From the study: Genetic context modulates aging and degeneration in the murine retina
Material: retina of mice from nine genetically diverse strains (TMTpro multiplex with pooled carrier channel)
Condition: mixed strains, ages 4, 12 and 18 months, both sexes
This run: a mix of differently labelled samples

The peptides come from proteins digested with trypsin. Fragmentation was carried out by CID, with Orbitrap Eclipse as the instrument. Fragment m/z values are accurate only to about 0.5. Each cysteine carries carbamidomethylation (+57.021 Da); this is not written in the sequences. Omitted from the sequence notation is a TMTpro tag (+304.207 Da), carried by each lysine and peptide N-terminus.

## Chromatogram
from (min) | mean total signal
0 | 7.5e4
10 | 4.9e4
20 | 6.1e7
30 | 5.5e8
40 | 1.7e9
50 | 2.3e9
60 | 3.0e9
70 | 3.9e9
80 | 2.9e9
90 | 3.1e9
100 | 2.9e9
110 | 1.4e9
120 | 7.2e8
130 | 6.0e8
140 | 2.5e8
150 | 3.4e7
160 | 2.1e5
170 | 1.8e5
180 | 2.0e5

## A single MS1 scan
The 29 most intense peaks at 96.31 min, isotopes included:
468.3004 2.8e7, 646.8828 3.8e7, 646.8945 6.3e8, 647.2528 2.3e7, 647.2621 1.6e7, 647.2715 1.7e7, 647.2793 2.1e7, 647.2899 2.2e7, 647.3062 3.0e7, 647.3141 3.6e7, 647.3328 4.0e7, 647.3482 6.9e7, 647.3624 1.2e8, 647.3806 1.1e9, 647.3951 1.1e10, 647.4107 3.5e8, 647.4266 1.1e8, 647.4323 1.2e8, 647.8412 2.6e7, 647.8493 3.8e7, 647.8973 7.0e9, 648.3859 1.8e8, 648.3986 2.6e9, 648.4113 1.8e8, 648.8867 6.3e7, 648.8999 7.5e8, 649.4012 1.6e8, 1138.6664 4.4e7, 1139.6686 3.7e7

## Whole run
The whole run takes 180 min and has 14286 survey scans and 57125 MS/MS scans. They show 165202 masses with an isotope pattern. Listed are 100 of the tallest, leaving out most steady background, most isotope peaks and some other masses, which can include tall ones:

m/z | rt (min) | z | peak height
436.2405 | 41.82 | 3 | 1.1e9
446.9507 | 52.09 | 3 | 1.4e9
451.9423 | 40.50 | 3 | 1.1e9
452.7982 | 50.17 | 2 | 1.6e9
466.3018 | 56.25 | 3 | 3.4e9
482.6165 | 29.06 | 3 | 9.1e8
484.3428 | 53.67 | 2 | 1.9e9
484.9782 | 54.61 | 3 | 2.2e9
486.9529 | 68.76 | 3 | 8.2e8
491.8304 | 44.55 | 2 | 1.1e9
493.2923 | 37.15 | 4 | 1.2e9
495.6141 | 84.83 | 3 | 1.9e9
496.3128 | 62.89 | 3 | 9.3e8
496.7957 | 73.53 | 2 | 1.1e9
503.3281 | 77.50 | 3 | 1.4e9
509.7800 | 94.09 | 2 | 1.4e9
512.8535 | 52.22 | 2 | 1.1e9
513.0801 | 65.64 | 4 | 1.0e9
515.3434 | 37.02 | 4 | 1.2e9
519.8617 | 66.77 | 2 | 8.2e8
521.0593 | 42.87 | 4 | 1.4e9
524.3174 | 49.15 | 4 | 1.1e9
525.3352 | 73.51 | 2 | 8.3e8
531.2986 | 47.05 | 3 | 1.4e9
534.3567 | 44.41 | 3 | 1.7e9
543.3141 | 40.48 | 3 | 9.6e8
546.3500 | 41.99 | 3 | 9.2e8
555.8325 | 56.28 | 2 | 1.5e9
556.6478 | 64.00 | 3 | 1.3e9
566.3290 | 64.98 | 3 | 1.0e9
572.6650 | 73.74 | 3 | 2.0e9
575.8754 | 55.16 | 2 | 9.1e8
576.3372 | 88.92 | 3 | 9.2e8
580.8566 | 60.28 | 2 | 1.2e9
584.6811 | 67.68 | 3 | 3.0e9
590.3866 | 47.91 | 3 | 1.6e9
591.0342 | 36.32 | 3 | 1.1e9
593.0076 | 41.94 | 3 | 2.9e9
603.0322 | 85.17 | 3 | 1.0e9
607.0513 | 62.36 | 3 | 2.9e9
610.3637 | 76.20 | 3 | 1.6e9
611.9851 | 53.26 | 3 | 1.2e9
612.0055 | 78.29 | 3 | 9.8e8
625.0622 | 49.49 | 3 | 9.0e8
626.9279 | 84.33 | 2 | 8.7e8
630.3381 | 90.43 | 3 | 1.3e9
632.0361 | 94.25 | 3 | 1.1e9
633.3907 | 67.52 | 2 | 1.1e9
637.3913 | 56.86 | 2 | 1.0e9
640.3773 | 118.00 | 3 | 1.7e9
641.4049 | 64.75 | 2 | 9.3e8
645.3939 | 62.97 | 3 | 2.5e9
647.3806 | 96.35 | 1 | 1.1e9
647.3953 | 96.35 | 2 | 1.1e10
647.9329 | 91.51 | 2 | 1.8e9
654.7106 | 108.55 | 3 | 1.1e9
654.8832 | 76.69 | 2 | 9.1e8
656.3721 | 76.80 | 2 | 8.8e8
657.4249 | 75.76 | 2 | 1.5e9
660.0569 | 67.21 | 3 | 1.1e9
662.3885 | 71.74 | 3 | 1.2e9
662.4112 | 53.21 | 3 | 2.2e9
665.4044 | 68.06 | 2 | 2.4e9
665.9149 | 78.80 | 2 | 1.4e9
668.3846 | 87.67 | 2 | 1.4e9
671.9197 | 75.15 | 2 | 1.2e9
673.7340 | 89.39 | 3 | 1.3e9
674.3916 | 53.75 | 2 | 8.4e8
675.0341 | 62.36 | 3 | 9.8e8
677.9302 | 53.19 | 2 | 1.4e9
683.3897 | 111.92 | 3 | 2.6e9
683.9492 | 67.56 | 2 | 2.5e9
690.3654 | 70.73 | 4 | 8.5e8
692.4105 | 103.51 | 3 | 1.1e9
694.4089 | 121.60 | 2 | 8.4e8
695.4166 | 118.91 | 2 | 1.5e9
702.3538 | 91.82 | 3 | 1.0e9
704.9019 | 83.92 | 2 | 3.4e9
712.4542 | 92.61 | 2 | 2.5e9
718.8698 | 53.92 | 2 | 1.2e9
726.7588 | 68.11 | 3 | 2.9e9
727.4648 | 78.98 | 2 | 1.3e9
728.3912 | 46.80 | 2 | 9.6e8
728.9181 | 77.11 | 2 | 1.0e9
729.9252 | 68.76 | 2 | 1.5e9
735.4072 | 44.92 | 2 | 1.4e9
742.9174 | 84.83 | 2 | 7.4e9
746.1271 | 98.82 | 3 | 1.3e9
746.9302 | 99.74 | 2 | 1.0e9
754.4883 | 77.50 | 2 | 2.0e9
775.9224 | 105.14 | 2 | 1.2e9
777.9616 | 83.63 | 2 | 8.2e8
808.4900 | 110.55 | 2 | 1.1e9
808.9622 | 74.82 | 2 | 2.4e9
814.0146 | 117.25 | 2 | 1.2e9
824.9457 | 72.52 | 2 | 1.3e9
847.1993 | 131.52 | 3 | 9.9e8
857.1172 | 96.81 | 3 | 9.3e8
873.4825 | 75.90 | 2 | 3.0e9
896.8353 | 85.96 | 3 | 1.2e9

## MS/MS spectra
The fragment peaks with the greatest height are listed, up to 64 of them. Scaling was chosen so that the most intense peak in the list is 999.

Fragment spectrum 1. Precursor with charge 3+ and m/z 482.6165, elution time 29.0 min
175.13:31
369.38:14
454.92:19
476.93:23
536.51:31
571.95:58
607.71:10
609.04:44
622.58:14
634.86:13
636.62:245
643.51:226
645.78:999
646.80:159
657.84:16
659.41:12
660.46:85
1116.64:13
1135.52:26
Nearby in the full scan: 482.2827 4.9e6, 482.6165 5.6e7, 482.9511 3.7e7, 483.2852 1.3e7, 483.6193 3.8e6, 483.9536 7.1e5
Possible identities: {"KGNYAER": 0.99}
From: Histone H2A type 2-B (H2ac21, Q64522) (or a close relative)
What each peak is: y1 = 175.13, b4^2 = 536.51, b5^2 = 571.95, b6^2 = 636.62, precursor-H2O^3 = 476.93

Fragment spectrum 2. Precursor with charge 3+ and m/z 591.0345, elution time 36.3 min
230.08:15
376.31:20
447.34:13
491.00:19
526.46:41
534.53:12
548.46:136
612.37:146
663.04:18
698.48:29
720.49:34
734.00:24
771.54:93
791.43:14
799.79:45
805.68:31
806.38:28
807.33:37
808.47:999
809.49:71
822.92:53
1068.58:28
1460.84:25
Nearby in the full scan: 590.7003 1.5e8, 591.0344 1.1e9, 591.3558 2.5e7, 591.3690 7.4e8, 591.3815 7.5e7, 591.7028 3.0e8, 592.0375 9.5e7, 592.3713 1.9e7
Possible identities: {"AASGEAKPK": 0.99}
From: Histone H1.4 (H1-4, P43274) (or a close relative)
What each peak is: y2 = 548.46, y4^2 = 526.46, y8^2 = 698.48, b1 = 376.31, b2 = 447.34, b3 = 534.53, b5 = 720.49, b6 = 791.43, b7^2 = 612.37

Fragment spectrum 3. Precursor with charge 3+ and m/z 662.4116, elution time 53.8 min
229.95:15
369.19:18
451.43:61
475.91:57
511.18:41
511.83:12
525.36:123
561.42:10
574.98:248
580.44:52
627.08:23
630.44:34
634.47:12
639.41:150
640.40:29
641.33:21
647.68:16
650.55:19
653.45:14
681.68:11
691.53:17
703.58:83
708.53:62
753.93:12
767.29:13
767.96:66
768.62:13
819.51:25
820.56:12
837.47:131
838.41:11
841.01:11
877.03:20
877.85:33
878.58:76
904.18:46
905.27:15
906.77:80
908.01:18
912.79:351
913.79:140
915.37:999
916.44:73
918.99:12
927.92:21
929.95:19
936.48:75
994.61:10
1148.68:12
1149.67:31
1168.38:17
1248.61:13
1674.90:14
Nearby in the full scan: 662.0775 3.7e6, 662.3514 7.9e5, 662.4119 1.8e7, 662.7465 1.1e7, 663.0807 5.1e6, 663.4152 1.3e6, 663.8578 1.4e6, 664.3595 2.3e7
Possible identities: {"KVNVVEQEK": 0.99}
From: Alpha-enolase (Eno1, P17182)
What each peak is: y1 = 451.43, y2 = 580.44, y3 = 708.53, y4 = 837.47, y5 = 936.48, y7 = 1149.67, b3^2 = 475.91, b4^2 = 525.36, b5^2 = 574.98, b6^2 = 639.41, b7^2 = 703.58, b8^2 = 767.96, b6-H2O^2 = 630.44, y4+i = 838.41

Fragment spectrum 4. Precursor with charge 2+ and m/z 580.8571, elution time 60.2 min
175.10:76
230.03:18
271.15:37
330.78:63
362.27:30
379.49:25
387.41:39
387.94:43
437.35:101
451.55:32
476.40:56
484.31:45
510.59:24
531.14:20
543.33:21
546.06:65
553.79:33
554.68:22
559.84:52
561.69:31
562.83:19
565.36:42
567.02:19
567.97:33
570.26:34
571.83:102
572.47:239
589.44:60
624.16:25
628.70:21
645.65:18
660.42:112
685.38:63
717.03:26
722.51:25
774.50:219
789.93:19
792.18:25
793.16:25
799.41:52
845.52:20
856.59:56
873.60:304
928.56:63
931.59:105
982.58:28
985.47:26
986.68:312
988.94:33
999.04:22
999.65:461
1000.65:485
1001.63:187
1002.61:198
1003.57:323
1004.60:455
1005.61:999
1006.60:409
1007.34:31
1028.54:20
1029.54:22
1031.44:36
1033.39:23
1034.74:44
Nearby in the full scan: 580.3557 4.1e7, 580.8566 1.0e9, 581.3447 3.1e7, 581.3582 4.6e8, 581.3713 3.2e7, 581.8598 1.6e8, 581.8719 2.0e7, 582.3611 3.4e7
Possible identities: {"GNLANVIR": 0.99}
From: ADP/ATP translocase 1 (Slc25a4, P48962) (or a close relative)
What each peak is: y1 = 175.10, y3 = 387.41, b1 = 362.27, b2 = 476.40, b3 = 589.44, b4 = 660.42, b5 = 774.50, b6 = 873.60, b7 = 986.68, y2-NH3 = 271.15, y4-NH3 = 484.31, b6-NH3 = 856.59, precursor-H2O^2 = 571.83

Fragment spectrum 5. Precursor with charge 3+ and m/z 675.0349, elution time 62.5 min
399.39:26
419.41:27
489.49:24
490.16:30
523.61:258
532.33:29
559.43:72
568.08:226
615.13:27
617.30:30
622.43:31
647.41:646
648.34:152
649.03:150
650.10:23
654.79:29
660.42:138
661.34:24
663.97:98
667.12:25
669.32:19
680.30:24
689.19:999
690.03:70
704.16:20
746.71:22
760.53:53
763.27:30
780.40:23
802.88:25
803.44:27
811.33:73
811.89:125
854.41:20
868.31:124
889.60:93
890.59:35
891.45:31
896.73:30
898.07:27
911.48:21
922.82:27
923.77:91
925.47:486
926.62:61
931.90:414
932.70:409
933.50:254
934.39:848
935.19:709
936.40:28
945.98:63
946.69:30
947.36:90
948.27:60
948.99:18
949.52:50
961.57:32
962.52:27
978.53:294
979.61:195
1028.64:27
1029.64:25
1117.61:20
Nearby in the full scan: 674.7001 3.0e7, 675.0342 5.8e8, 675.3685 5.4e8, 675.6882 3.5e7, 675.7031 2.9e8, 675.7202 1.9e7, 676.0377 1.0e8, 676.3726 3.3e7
Possible identities: {"NLDIERPTYTNLNR": 0.99}
From: Tubulin alpha-1B chain (Tuba1b, P05213) (or a close relative)
What each peak is: y5 = 617.30, y6 = 780.40, y8 = 978.53, y9^2 = 568.08, y11^2 = 689.19, b1 = 419.41, b2 = 532.33, b3 = 647.41, b4 = 760.53, b5 = 889.60, b6^2 = 523.61, b8^2 = 622.43, b9^2 = 704.16, b11^2 = 811.89, b12^2 = 868.31, b13^2 = 925.47, b6-NH3 = 1028.64, b3+i = 648.34, b5+i = 890.59, y8+i = 979.61

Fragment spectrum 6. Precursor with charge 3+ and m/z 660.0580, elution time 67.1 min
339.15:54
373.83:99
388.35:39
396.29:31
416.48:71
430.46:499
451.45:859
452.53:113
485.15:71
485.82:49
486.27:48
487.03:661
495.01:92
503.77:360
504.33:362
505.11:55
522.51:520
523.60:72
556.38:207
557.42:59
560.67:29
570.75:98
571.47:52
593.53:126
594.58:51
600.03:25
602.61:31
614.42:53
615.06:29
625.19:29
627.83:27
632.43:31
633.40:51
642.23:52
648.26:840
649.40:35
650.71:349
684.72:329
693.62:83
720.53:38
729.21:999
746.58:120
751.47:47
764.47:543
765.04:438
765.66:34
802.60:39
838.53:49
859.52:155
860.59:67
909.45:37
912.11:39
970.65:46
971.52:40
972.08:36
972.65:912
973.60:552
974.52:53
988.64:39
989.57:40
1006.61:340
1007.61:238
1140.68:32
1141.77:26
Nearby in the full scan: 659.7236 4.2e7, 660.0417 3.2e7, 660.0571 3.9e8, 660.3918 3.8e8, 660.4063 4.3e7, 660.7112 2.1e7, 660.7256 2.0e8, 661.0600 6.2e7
Possible identities: {"GAAQNIIPASTGAAK": 0.99}
From: Glyceraldehyde-3-phosphate dehydrogenase (Gapdh, P16858)
What each peak is: y1 = 451.45, y2 = 522.51, y3 = 593.53, y4 = 650.71, y5 = 751.47, y6 = 838.53, y8 = 1006.61, y8^2 = 503.77, y9^2 = 560.67, b5 = 746.58, b5^2 = 373.83, b6 = 859.52, b7 = 972.65, b7^2 = 487.03, b9 = 1140.68, b9^2 = 570.75, b12^2 = 693.62, b13^2 = 729.21, b14^2 = 764.47, y8-H2O^2 = 495.01, b12-H2O^2 = 684.72, y1+i = 452.53, y2+i = 523.60, y3+i = 594.58, b6+i = 860.59, b7+i = 973.60, y8+i = 1007.61, b9+i = 1141.77

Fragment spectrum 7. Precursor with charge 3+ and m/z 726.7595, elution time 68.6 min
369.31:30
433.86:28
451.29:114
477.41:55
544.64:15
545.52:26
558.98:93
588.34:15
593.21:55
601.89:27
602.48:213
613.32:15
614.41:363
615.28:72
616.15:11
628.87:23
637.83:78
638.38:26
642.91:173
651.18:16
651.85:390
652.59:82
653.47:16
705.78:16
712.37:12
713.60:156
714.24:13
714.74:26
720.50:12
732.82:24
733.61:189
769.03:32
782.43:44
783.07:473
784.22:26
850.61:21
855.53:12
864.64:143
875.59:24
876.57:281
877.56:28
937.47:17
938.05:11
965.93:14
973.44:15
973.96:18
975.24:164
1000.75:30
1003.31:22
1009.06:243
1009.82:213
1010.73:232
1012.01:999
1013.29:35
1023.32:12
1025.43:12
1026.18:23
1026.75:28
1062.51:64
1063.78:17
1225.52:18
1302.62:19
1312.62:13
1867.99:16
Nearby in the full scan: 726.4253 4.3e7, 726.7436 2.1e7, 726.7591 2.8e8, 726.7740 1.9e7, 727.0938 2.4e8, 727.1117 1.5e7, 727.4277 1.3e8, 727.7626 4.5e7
Possible identities: {"KESYSVYVYK": 0.99}
From: Histone H2B type 1-C/E/G (H2bc4, Q6ZWY9) (or a close relative)
What each peak is: y1 = 451.29, y2 = 614.41, y3 = 713.60, y4 = 876.57, y6 = 1062.51, y8 = 1312.62, b1^2 = 369.31, b2^2 = 433.86, b3^2 = 477.41, b4^2 = 558.98, b5^2 = 602.48, b6^2 = 651.85, b7^2 = 733.61, b8^2 = 783.07, b9^2 = 864.64, b6-H2O^2 = 642.91, y2+i = 615.28, y4+i = 877.56

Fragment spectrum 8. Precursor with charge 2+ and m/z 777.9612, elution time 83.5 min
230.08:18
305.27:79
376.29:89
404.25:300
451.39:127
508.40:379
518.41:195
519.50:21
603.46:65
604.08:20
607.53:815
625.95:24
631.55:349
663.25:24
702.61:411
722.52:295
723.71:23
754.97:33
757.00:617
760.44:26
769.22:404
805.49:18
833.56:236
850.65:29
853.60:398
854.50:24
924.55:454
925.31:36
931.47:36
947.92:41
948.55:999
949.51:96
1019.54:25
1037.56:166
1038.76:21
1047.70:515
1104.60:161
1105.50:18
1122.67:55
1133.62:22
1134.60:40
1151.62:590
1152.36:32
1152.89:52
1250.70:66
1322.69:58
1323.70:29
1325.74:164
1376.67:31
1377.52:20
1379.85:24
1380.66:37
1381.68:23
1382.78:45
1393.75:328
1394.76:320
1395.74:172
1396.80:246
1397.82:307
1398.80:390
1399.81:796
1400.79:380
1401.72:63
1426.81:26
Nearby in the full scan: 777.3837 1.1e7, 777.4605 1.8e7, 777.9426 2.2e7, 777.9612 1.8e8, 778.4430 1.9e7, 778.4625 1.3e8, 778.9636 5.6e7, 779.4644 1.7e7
Possible identities: {"VNLAMDVGK": 0.99}
From: Pyruvate kinase PKM (Pkm, P52480)
What each peak is: y1 = 451.39, y2 = 508.40, y3 = 607.53, y4 = 722.52, y5 = 853.60, y6 = 924.55, y7 = 1037.56, y8 = 1151.62, b1 = 404.25, b2 = 518.41, b3 = 631.55, b4 = 702.61, b5 = 833.56, b6 = 948.55, b7 = 1047.70, b8 = 1104.60, y8-H2O = 1133.62, y8-NH3 = 1134.60, b6-NH3 = 931.47, a1 = 376.29, a3 = 603.46, precursor-H2O^2 = 769.22, y4+i = 723.71, y5+i = 854.50, b6+i = 949.51, b8+i = 1105.50

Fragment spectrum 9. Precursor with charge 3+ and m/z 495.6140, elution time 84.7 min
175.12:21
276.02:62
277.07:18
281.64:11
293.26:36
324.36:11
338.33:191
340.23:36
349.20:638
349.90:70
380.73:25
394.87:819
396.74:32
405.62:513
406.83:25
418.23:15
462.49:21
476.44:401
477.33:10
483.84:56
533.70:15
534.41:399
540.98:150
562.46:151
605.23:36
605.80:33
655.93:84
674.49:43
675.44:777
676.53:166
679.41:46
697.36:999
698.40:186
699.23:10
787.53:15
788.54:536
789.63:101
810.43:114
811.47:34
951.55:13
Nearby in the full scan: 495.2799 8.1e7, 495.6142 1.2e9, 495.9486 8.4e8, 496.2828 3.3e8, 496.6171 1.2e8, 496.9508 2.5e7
Possible identities: {"ISGLIYEETR": 0.99}
From: Histone H4 (H4c1, P62806)
What each peak is: y1 = 175.12, y2 = 276.02, y5 = 697.36, y5^2 = 349.20, y6 = 810.43, y6^2 = 405.62, y7^2 = 462.49, b3 = 562.46, b4 = 675.44, b4^2 = 338.33, b5 = 788.54, b5^2 = 394.87, b6 = 951.55, b6^2 = 476.44, b7^2 = 540.98, b8^2 = 605.23, b9^2 = 655.93, y5-H2O = 679.41, y5-H2O^2 = 340.23, y6-H2O^2 = 396.74, b4+i = 676.53, y5+i = 698.40, b5+i = 789.63, y6+i = 811.47

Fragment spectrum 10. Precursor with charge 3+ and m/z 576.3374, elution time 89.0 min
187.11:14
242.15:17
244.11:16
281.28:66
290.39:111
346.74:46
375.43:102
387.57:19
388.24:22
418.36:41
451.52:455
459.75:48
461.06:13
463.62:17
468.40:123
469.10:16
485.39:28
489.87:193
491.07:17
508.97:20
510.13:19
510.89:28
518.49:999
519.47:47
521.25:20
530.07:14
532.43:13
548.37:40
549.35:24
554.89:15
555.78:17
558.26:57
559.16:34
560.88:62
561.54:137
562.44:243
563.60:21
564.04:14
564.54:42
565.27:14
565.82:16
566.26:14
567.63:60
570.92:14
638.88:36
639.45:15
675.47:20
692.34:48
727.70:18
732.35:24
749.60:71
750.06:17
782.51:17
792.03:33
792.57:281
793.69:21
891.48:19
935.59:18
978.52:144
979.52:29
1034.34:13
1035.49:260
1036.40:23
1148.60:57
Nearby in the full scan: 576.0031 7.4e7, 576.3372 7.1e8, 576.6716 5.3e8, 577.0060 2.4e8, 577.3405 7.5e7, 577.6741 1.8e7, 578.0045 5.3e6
Possible identities: {"SADTLWGIQK": 0.99}
From: L-lactate dehydrogenase A chain (Ldha, P06151)
What each peak is: y1 = 451.52, y2^2 = 290.39, y3 = 692.34, y3^2 = 346.74, y4 = 749.60, y4^2 = 375.43, y5^2 = 468.40, b5 = 792.57, b6 = 978.52, b6^2 = 489.87, b7 = 1035.49, b7^2 = 518.49, b8 = 1148.60, b9^2 = 638.88, y2-H2O = 561.54, y2-NH3 = 562.44, y3-NH3 = 675.47, y2-NH3+i = 563.60, b5+i = 793.69, b6+i = 979.52, b7+i = 1036.40

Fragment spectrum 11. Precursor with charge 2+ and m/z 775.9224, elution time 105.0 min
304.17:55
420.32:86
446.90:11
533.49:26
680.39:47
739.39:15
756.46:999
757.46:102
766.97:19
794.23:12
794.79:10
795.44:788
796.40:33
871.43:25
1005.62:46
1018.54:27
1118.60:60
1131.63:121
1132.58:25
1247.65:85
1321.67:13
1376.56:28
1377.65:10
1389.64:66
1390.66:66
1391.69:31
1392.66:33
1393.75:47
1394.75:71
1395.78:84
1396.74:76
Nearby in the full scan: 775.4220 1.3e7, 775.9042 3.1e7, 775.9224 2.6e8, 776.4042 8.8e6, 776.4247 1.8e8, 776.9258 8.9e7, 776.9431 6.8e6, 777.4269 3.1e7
Possible identities: {"DLFDPIIEER": 0.99}
From: Creatine kinase B-type (Ckb, Q04447)
What each peak is: y2 = 304.17, y6 = 756.46, y7 = 871.43, y8 = 1018.54, y9 = 1131.63, b1 = 420.32, b2 = 533.49, b3 = 680.39, b4 = 795.44, b6 = 1005.62, b7 = 1118.60, b8 = 1247.65, y6-NH3 = 739.39, y6+i = 757.46, b4+i = 796.40, y9+i = 1132.58

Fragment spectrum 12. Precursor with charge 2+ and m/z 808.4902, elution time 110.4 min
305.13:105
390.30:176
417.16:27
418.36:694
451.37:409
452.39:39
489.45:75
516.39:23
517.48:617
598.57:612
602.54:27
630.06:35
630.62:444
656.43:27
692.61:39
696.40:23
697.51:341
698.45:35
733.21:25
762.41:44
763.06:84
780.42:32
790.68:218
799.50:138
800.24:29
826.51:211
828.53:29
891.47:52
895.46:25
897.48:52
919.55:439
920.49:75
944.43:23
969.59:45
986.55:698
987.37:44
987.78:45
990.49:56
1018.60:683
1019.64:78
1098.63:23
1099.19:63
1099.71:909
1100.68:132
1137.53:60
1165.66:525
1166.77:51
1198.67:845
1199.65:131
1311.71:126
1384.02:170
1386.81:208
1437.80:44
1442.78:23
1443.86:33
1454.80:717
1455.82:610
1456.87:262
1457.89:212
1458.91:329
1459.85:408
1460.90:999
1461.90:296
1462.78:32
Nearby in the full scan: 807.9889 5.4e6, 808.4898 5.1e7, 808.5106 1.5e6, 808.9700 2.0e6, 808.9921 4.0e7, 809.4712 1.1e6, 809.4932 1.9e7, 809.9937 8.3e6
Possible identities: {"LVLCEVFK": 0.99}
From: Glutamine synthetase (Glul, P15105)
What each peak is: y1 = 451.37, y2 = 598.57, y3 = 697.51, y4 = 826.51, y5 = 986.55, y6 = 1099.71, y7 = 1198.67, b1 = 418.36, b2 = 517.48, b3 = 630.62, b4 = 790.68, b5 = 919.55, b6 = 1018.60, b7 = 1165.66, y5-NH3 = 969.59, a1 = 390.30, a2 = 489.45, a3 = 602.54, precursor-H2O^2 = 799.50, y1+i = 452.39, y3+i = 698.45, b5+i = 920.49, y5+i = 987.37, b6+i = 1019.64, y6+i = 1100.68, b7+i = 1166.77, y7+i = 1199.65

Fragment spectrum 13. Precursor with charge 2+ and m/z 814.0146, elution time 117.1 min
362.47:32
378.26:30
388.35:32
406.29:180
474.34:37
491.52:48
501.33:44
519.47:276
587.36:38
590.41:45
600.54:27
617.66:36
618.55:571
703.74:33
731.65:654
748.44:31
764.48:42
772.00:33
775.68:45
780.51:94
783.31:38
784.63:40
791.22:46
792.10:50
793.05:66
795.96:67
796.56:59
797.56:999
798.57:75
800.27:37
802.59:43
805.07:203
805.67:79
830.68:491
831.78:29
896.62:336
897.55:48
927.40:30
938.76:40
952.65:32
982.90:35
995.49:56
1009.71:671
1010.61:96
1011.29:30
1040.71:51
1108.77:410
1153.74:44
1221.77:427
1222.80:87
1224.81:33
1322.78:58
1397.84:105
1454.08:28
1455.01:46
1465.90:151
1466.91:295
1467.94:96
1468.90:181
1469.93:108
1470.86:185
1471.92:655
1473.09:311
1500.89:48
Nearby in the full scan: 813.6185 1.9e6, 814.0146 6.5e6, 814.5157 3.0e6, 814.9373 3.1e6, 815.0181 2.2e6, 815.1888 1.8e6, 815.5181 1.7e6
Possible identities: {"TLVLVPLLANNR": 0.99}
From: S-arrestin (Sag, P20443)
What each peak is: y4 = 474.34, y5 = 587.36, y7 = 797.56, y8 = 896.62, y9 = 1009.71, y10 = 1108.77, y11 = 1221.77, b1 = 406.29, b2 = 519.47, b3 = 618.55, b4 = 731.65, b5 = 830.68, b7 = 1040.71, b8 = 1153.74, b9 = 1224.81, y7-NH3 = 780.51, b2-H2O = 501.33, b3-H2O = 600.54, a1 = 378.26, a2 = 491.52, a4 = 703.74, a5 = 802.59, precursor-H2O^2 = 805.07, y7+i = 798.57, b5+i = 831.78, y8+i = 897.55, y9+i = 1010.61, y11+i = 1222.80

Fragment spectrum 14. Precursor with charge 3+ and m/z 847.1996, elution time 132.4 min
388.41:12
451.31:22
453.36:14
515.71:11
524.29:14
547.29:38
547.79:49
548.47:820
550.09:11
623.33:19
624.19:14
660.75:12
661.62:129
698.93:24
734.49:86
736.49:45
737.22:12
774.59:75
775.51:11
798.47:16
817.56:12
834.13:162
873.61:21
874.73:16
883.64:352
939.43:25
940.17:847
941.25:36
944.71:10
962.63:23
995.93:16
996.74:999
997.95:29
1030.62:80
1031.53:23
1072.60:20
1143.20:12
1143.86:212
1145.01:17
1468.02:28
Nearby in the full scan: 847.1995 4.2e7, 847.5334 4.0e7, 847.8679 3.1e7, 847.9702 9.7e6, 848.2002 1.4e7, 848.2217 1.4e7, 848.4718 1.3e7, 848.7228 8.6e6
Possible identities: {"VTIAQGGVLPNIQAVLLPK": 0.99}
From: Histone H2AX (H2ax, P27661) (or a close relative)
What each peak is: y1 = 451.31, y2 = 548.47, y3 = 661.62, y4 = 774.59, y5 = 873.61, y7 = 1072.60, y10^2 = 698.93, b5 = 817.56, b8 = 1030.62, b9 = 1143.86, b12 = 1468.02, b12^2 = 734.49, b15^2 = 883.64, b16^2 = 940.17, b17^2 = 996.74, y4+i = 775.51, b8+i = 1031.53, b9+i = 1145.01

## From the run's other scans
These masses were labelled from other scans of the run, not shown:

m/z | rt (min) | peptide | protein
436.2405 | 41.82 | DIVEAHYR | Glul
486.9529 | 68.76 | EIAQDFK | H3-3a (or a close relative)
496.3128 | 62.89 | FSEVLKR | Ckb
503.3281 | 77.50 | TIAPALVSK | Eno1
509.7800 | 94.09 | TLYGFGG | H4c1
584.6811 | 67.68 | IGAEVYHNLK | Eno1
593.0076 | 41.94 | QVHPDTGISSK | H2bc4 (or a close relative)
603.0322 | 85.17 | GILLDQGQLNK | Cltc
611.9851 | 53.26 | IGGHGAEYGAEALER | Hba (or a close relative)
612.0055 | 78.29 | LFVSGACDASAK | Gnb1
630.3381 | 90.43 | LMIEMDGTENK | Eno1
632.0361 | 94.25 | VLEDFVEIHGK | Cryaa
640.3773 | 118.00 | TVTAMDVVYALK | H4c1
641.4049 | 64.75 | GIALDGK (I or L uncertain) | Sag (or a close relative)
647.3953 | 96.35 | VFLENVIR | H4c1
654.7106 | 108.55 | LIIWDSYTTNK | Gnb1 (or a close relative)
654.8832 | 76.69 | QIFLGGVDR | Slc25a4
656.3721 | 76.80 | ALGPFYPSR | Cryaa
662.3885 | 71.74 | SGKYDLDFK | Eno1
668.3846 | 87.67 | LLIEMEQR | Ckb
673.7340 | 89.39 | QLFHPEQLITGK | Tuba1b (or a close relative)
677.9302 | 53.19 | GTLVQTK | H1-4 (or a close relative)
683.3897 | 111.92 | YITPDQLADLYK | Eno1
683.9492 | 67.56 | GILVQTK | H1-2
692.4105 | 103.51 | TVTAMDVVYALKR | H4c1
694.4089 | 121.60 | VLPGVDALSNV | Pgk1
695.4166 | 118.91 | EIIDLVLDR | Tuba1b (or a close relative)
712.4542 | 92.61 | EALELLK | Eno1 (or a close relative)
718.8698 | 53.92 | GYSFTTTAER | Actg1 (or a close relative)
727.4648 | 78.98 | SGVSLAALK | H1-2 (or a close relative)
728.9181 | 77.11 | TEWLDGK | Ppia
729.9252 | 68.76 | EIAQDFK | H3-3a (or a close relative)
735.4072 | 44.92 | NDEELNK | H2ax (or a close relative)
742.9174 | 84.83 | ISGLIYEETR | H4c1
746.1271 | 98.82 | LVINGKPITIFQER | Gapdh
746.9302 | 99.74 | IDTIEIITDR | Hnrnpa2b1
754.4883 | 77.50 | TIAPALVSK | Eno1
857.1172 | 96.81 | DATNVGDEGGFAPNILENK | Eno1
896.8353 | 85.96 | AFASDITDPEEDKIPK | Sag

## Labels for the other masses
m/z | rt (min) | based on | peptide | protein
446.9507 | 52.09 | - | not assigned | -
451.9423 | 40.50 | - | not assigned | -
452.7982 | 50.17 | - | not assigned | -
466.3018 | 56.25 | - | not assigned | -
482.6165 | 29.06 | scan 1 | KGNYAER | H2ac21 (or a close relative)
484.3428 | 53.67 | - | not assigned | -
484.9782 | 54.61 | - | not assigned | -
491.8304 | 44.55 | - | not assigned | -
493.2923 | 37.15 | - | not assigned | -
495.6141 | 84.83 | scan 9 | ISGLIYEETR | H4c1
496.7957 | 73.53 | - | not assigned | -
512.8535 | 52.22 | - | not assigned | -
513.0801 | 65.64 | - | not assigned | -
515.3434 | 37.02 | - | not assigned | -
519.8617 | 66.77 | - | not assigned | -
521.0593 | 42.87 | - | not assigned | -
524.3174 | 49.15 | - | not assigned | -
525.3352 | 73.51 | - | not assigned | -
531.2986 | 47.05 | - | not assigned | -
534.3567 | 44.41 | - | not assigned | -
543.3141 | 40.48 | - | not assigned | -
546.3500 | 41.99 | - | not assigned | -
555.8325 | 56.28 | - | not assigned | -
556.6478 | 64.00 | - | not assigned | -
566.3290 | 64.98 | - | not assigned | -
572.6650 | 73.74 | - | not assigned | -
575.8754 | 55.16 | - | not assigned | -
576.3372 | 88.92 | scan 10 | SADTLWGIQK | Ldha
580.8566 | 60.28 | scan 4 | GNLANVIR | Slc25a4 (or a close relative)
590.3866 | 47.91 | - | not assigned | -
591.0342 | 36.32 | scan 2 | AASGEAKPK | H1-4 (or a close relative)
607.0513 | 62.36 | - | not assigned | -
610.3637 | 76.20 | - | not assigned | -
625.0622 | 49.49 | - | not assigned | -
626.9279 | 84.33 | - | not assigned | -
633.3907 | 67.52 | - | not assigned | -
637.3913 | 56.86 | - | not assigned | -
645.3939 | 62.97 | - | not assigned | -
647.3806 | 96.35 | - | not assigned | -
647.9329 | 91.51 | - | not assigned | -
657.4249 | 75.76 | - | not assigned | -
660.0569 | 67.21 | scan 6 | GAAQNIIPASTGAAK | Gapdh
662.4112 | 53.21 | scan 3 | KVNVVEQEK | Eno1
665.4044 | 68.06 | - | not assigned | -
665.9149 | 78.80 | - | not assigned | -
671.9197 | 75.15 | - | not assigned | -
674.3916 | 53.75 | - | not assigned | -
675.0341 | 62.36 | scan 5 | NLDIERPTYTNLNR | Tuba1b (or a close relative)
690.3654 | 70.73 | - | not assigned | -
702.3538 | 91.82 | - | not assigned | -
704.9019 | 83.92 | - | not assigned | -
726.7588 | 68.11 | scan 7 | KESYSVYVYK | H2bc4 (or a close relative)
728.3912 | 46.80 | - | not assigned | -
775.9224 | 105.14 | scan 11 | DLFDPIIEER | Ckb
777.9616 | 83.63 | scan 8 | VNLAMDVGK | Pkm
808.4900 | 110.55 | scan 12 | LVLCEVFK | Glul
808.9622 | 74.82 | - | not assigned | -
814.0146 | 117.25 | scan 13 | TLVLVPLLANNR | Sag
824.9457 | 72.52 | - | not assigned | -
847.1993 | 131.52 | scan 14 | VTIAQGGVLPNIQAVLLPK | H2ax (or a close relative)
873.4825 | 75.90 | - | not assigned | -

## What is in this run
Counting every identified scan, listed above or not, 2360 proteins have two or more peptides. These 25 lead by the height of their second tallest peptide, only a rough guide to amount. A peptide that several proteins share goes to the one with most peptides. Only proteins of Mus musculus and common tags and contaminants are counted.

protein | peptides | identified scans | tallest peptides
Histone H4 (H4c1, P62806) | 25 | 96 | 1.1e10 7.4e9 1.7e9
Histone H2B type 1-C/E/G (H2bc4, Q6ZWY9) (or a close relative) | 27 | 99 | 6.3e9 2.9e9 2.9e9
Alpha-enolase (Eno1, P17182) | 68 | 157 | 3.0e9 2.6e9 2.5e9
Histone H3.3 (H3-3a, P84244) (or a close relative) | 17 | 30 | 5.4e9 1.5e9 4.6e8
Histone H2AX (H2ax, P27661) | 42 | 72 | 9.4e9 1.4e9 9.9e8
Histone H1.2 (H1-2, P15864) | 24 | 49 | 2.5e9 1.4e9 1.3e9
Tubulin alpha-1B chain (Tuba1b, P05213) (or a close relative) | 62 | 115 | 1.5e9 1.3e9 1.1e9
S-arrestin (Sag, P20443) | 84 | 145 | 1.2e9 1.2e9 9.3e8
Creatine kinase B-type (Ckb, Q04447) | 52 | 105 | 1.4e9 1.2e9 9.3e8
Glyceraldehyde-3-phosphate dehydrogenase (Gapdh, P16858) | 62 | 150 | 1.3e9 1.1e9 7.0e8
Glutamine synthetase (Glul, P15105) | 41 | 72 | 1.1e9 1.1e9 6.8e8
Histone H1.4 (H1-4, P43274) | 12 | 18 | 1.4e9 1.1e9 5.8e8
Guanine nucleotide-binding protein G(I)/G(S)/G(T) subunit beta-1 (Gnb1, P62874) | 53 | 87 | 1.1e9 9.8e8 7.4e8
ADP/ATP translocase 1 (Slc25a4, P48962) | 37 | 66 | 1.2e9 9.1e8 5.9e8
Alpha-crystallin A chain (Cryaa, P24622) | 34 | 57 | 1.1e9 8.8e8 3.0e8
Phosphoglycerate kinase 1 (Pgk1, P09411) | 50 | 86 | 8.4e8 7.3e8 6.8e8
14-3-3 protein epsilon (Ywhae, P62259) | 23 | 58 | 1.2e9 7.2e8 2.1e8
Fructose-bisphosphate aldolase A (Aldoa, P05064) | 48 | 75 | 7.9e8 6.9e8 6.1e8
L-lactate dehydrogenase A chain (Ldha, P06151) | 39 | 57 | 9.2e8 6.7e8 5.5e8
ATP synthase F(1) complex subunit alpha, mitochondrial (Atp5f1a, Q03265) | 42 | 78 | 7.6e8 6.3e8 3.7e8
Heterogeneous nuclear ribonucleoproteins A2/B1 (Hnrnpa2b1, O88569) | 32 | 78 | 1.0e9 6.3e8 3.3e8
Tubulin beta-5 chain (Tubb5, P99024) | 67 | 159 | 6.9e8 6.0e8 5.9e8
Peptidyl-prolyl cis-trans isomerase A (Ppia, P17742) | 17 | 36 | 1.0e9 5.6e8 3.4e8
Pyruvate kinase PKM (Pkm, P52480) | 79 | 157 | 8.2e8 5.4e8 5.1e8
Guanine nucleotide-binding protein G(t) subunit alpha-1 (Gnat1, P20612) | 32 | 61 | 8.4e8 5.4e8 4.7e8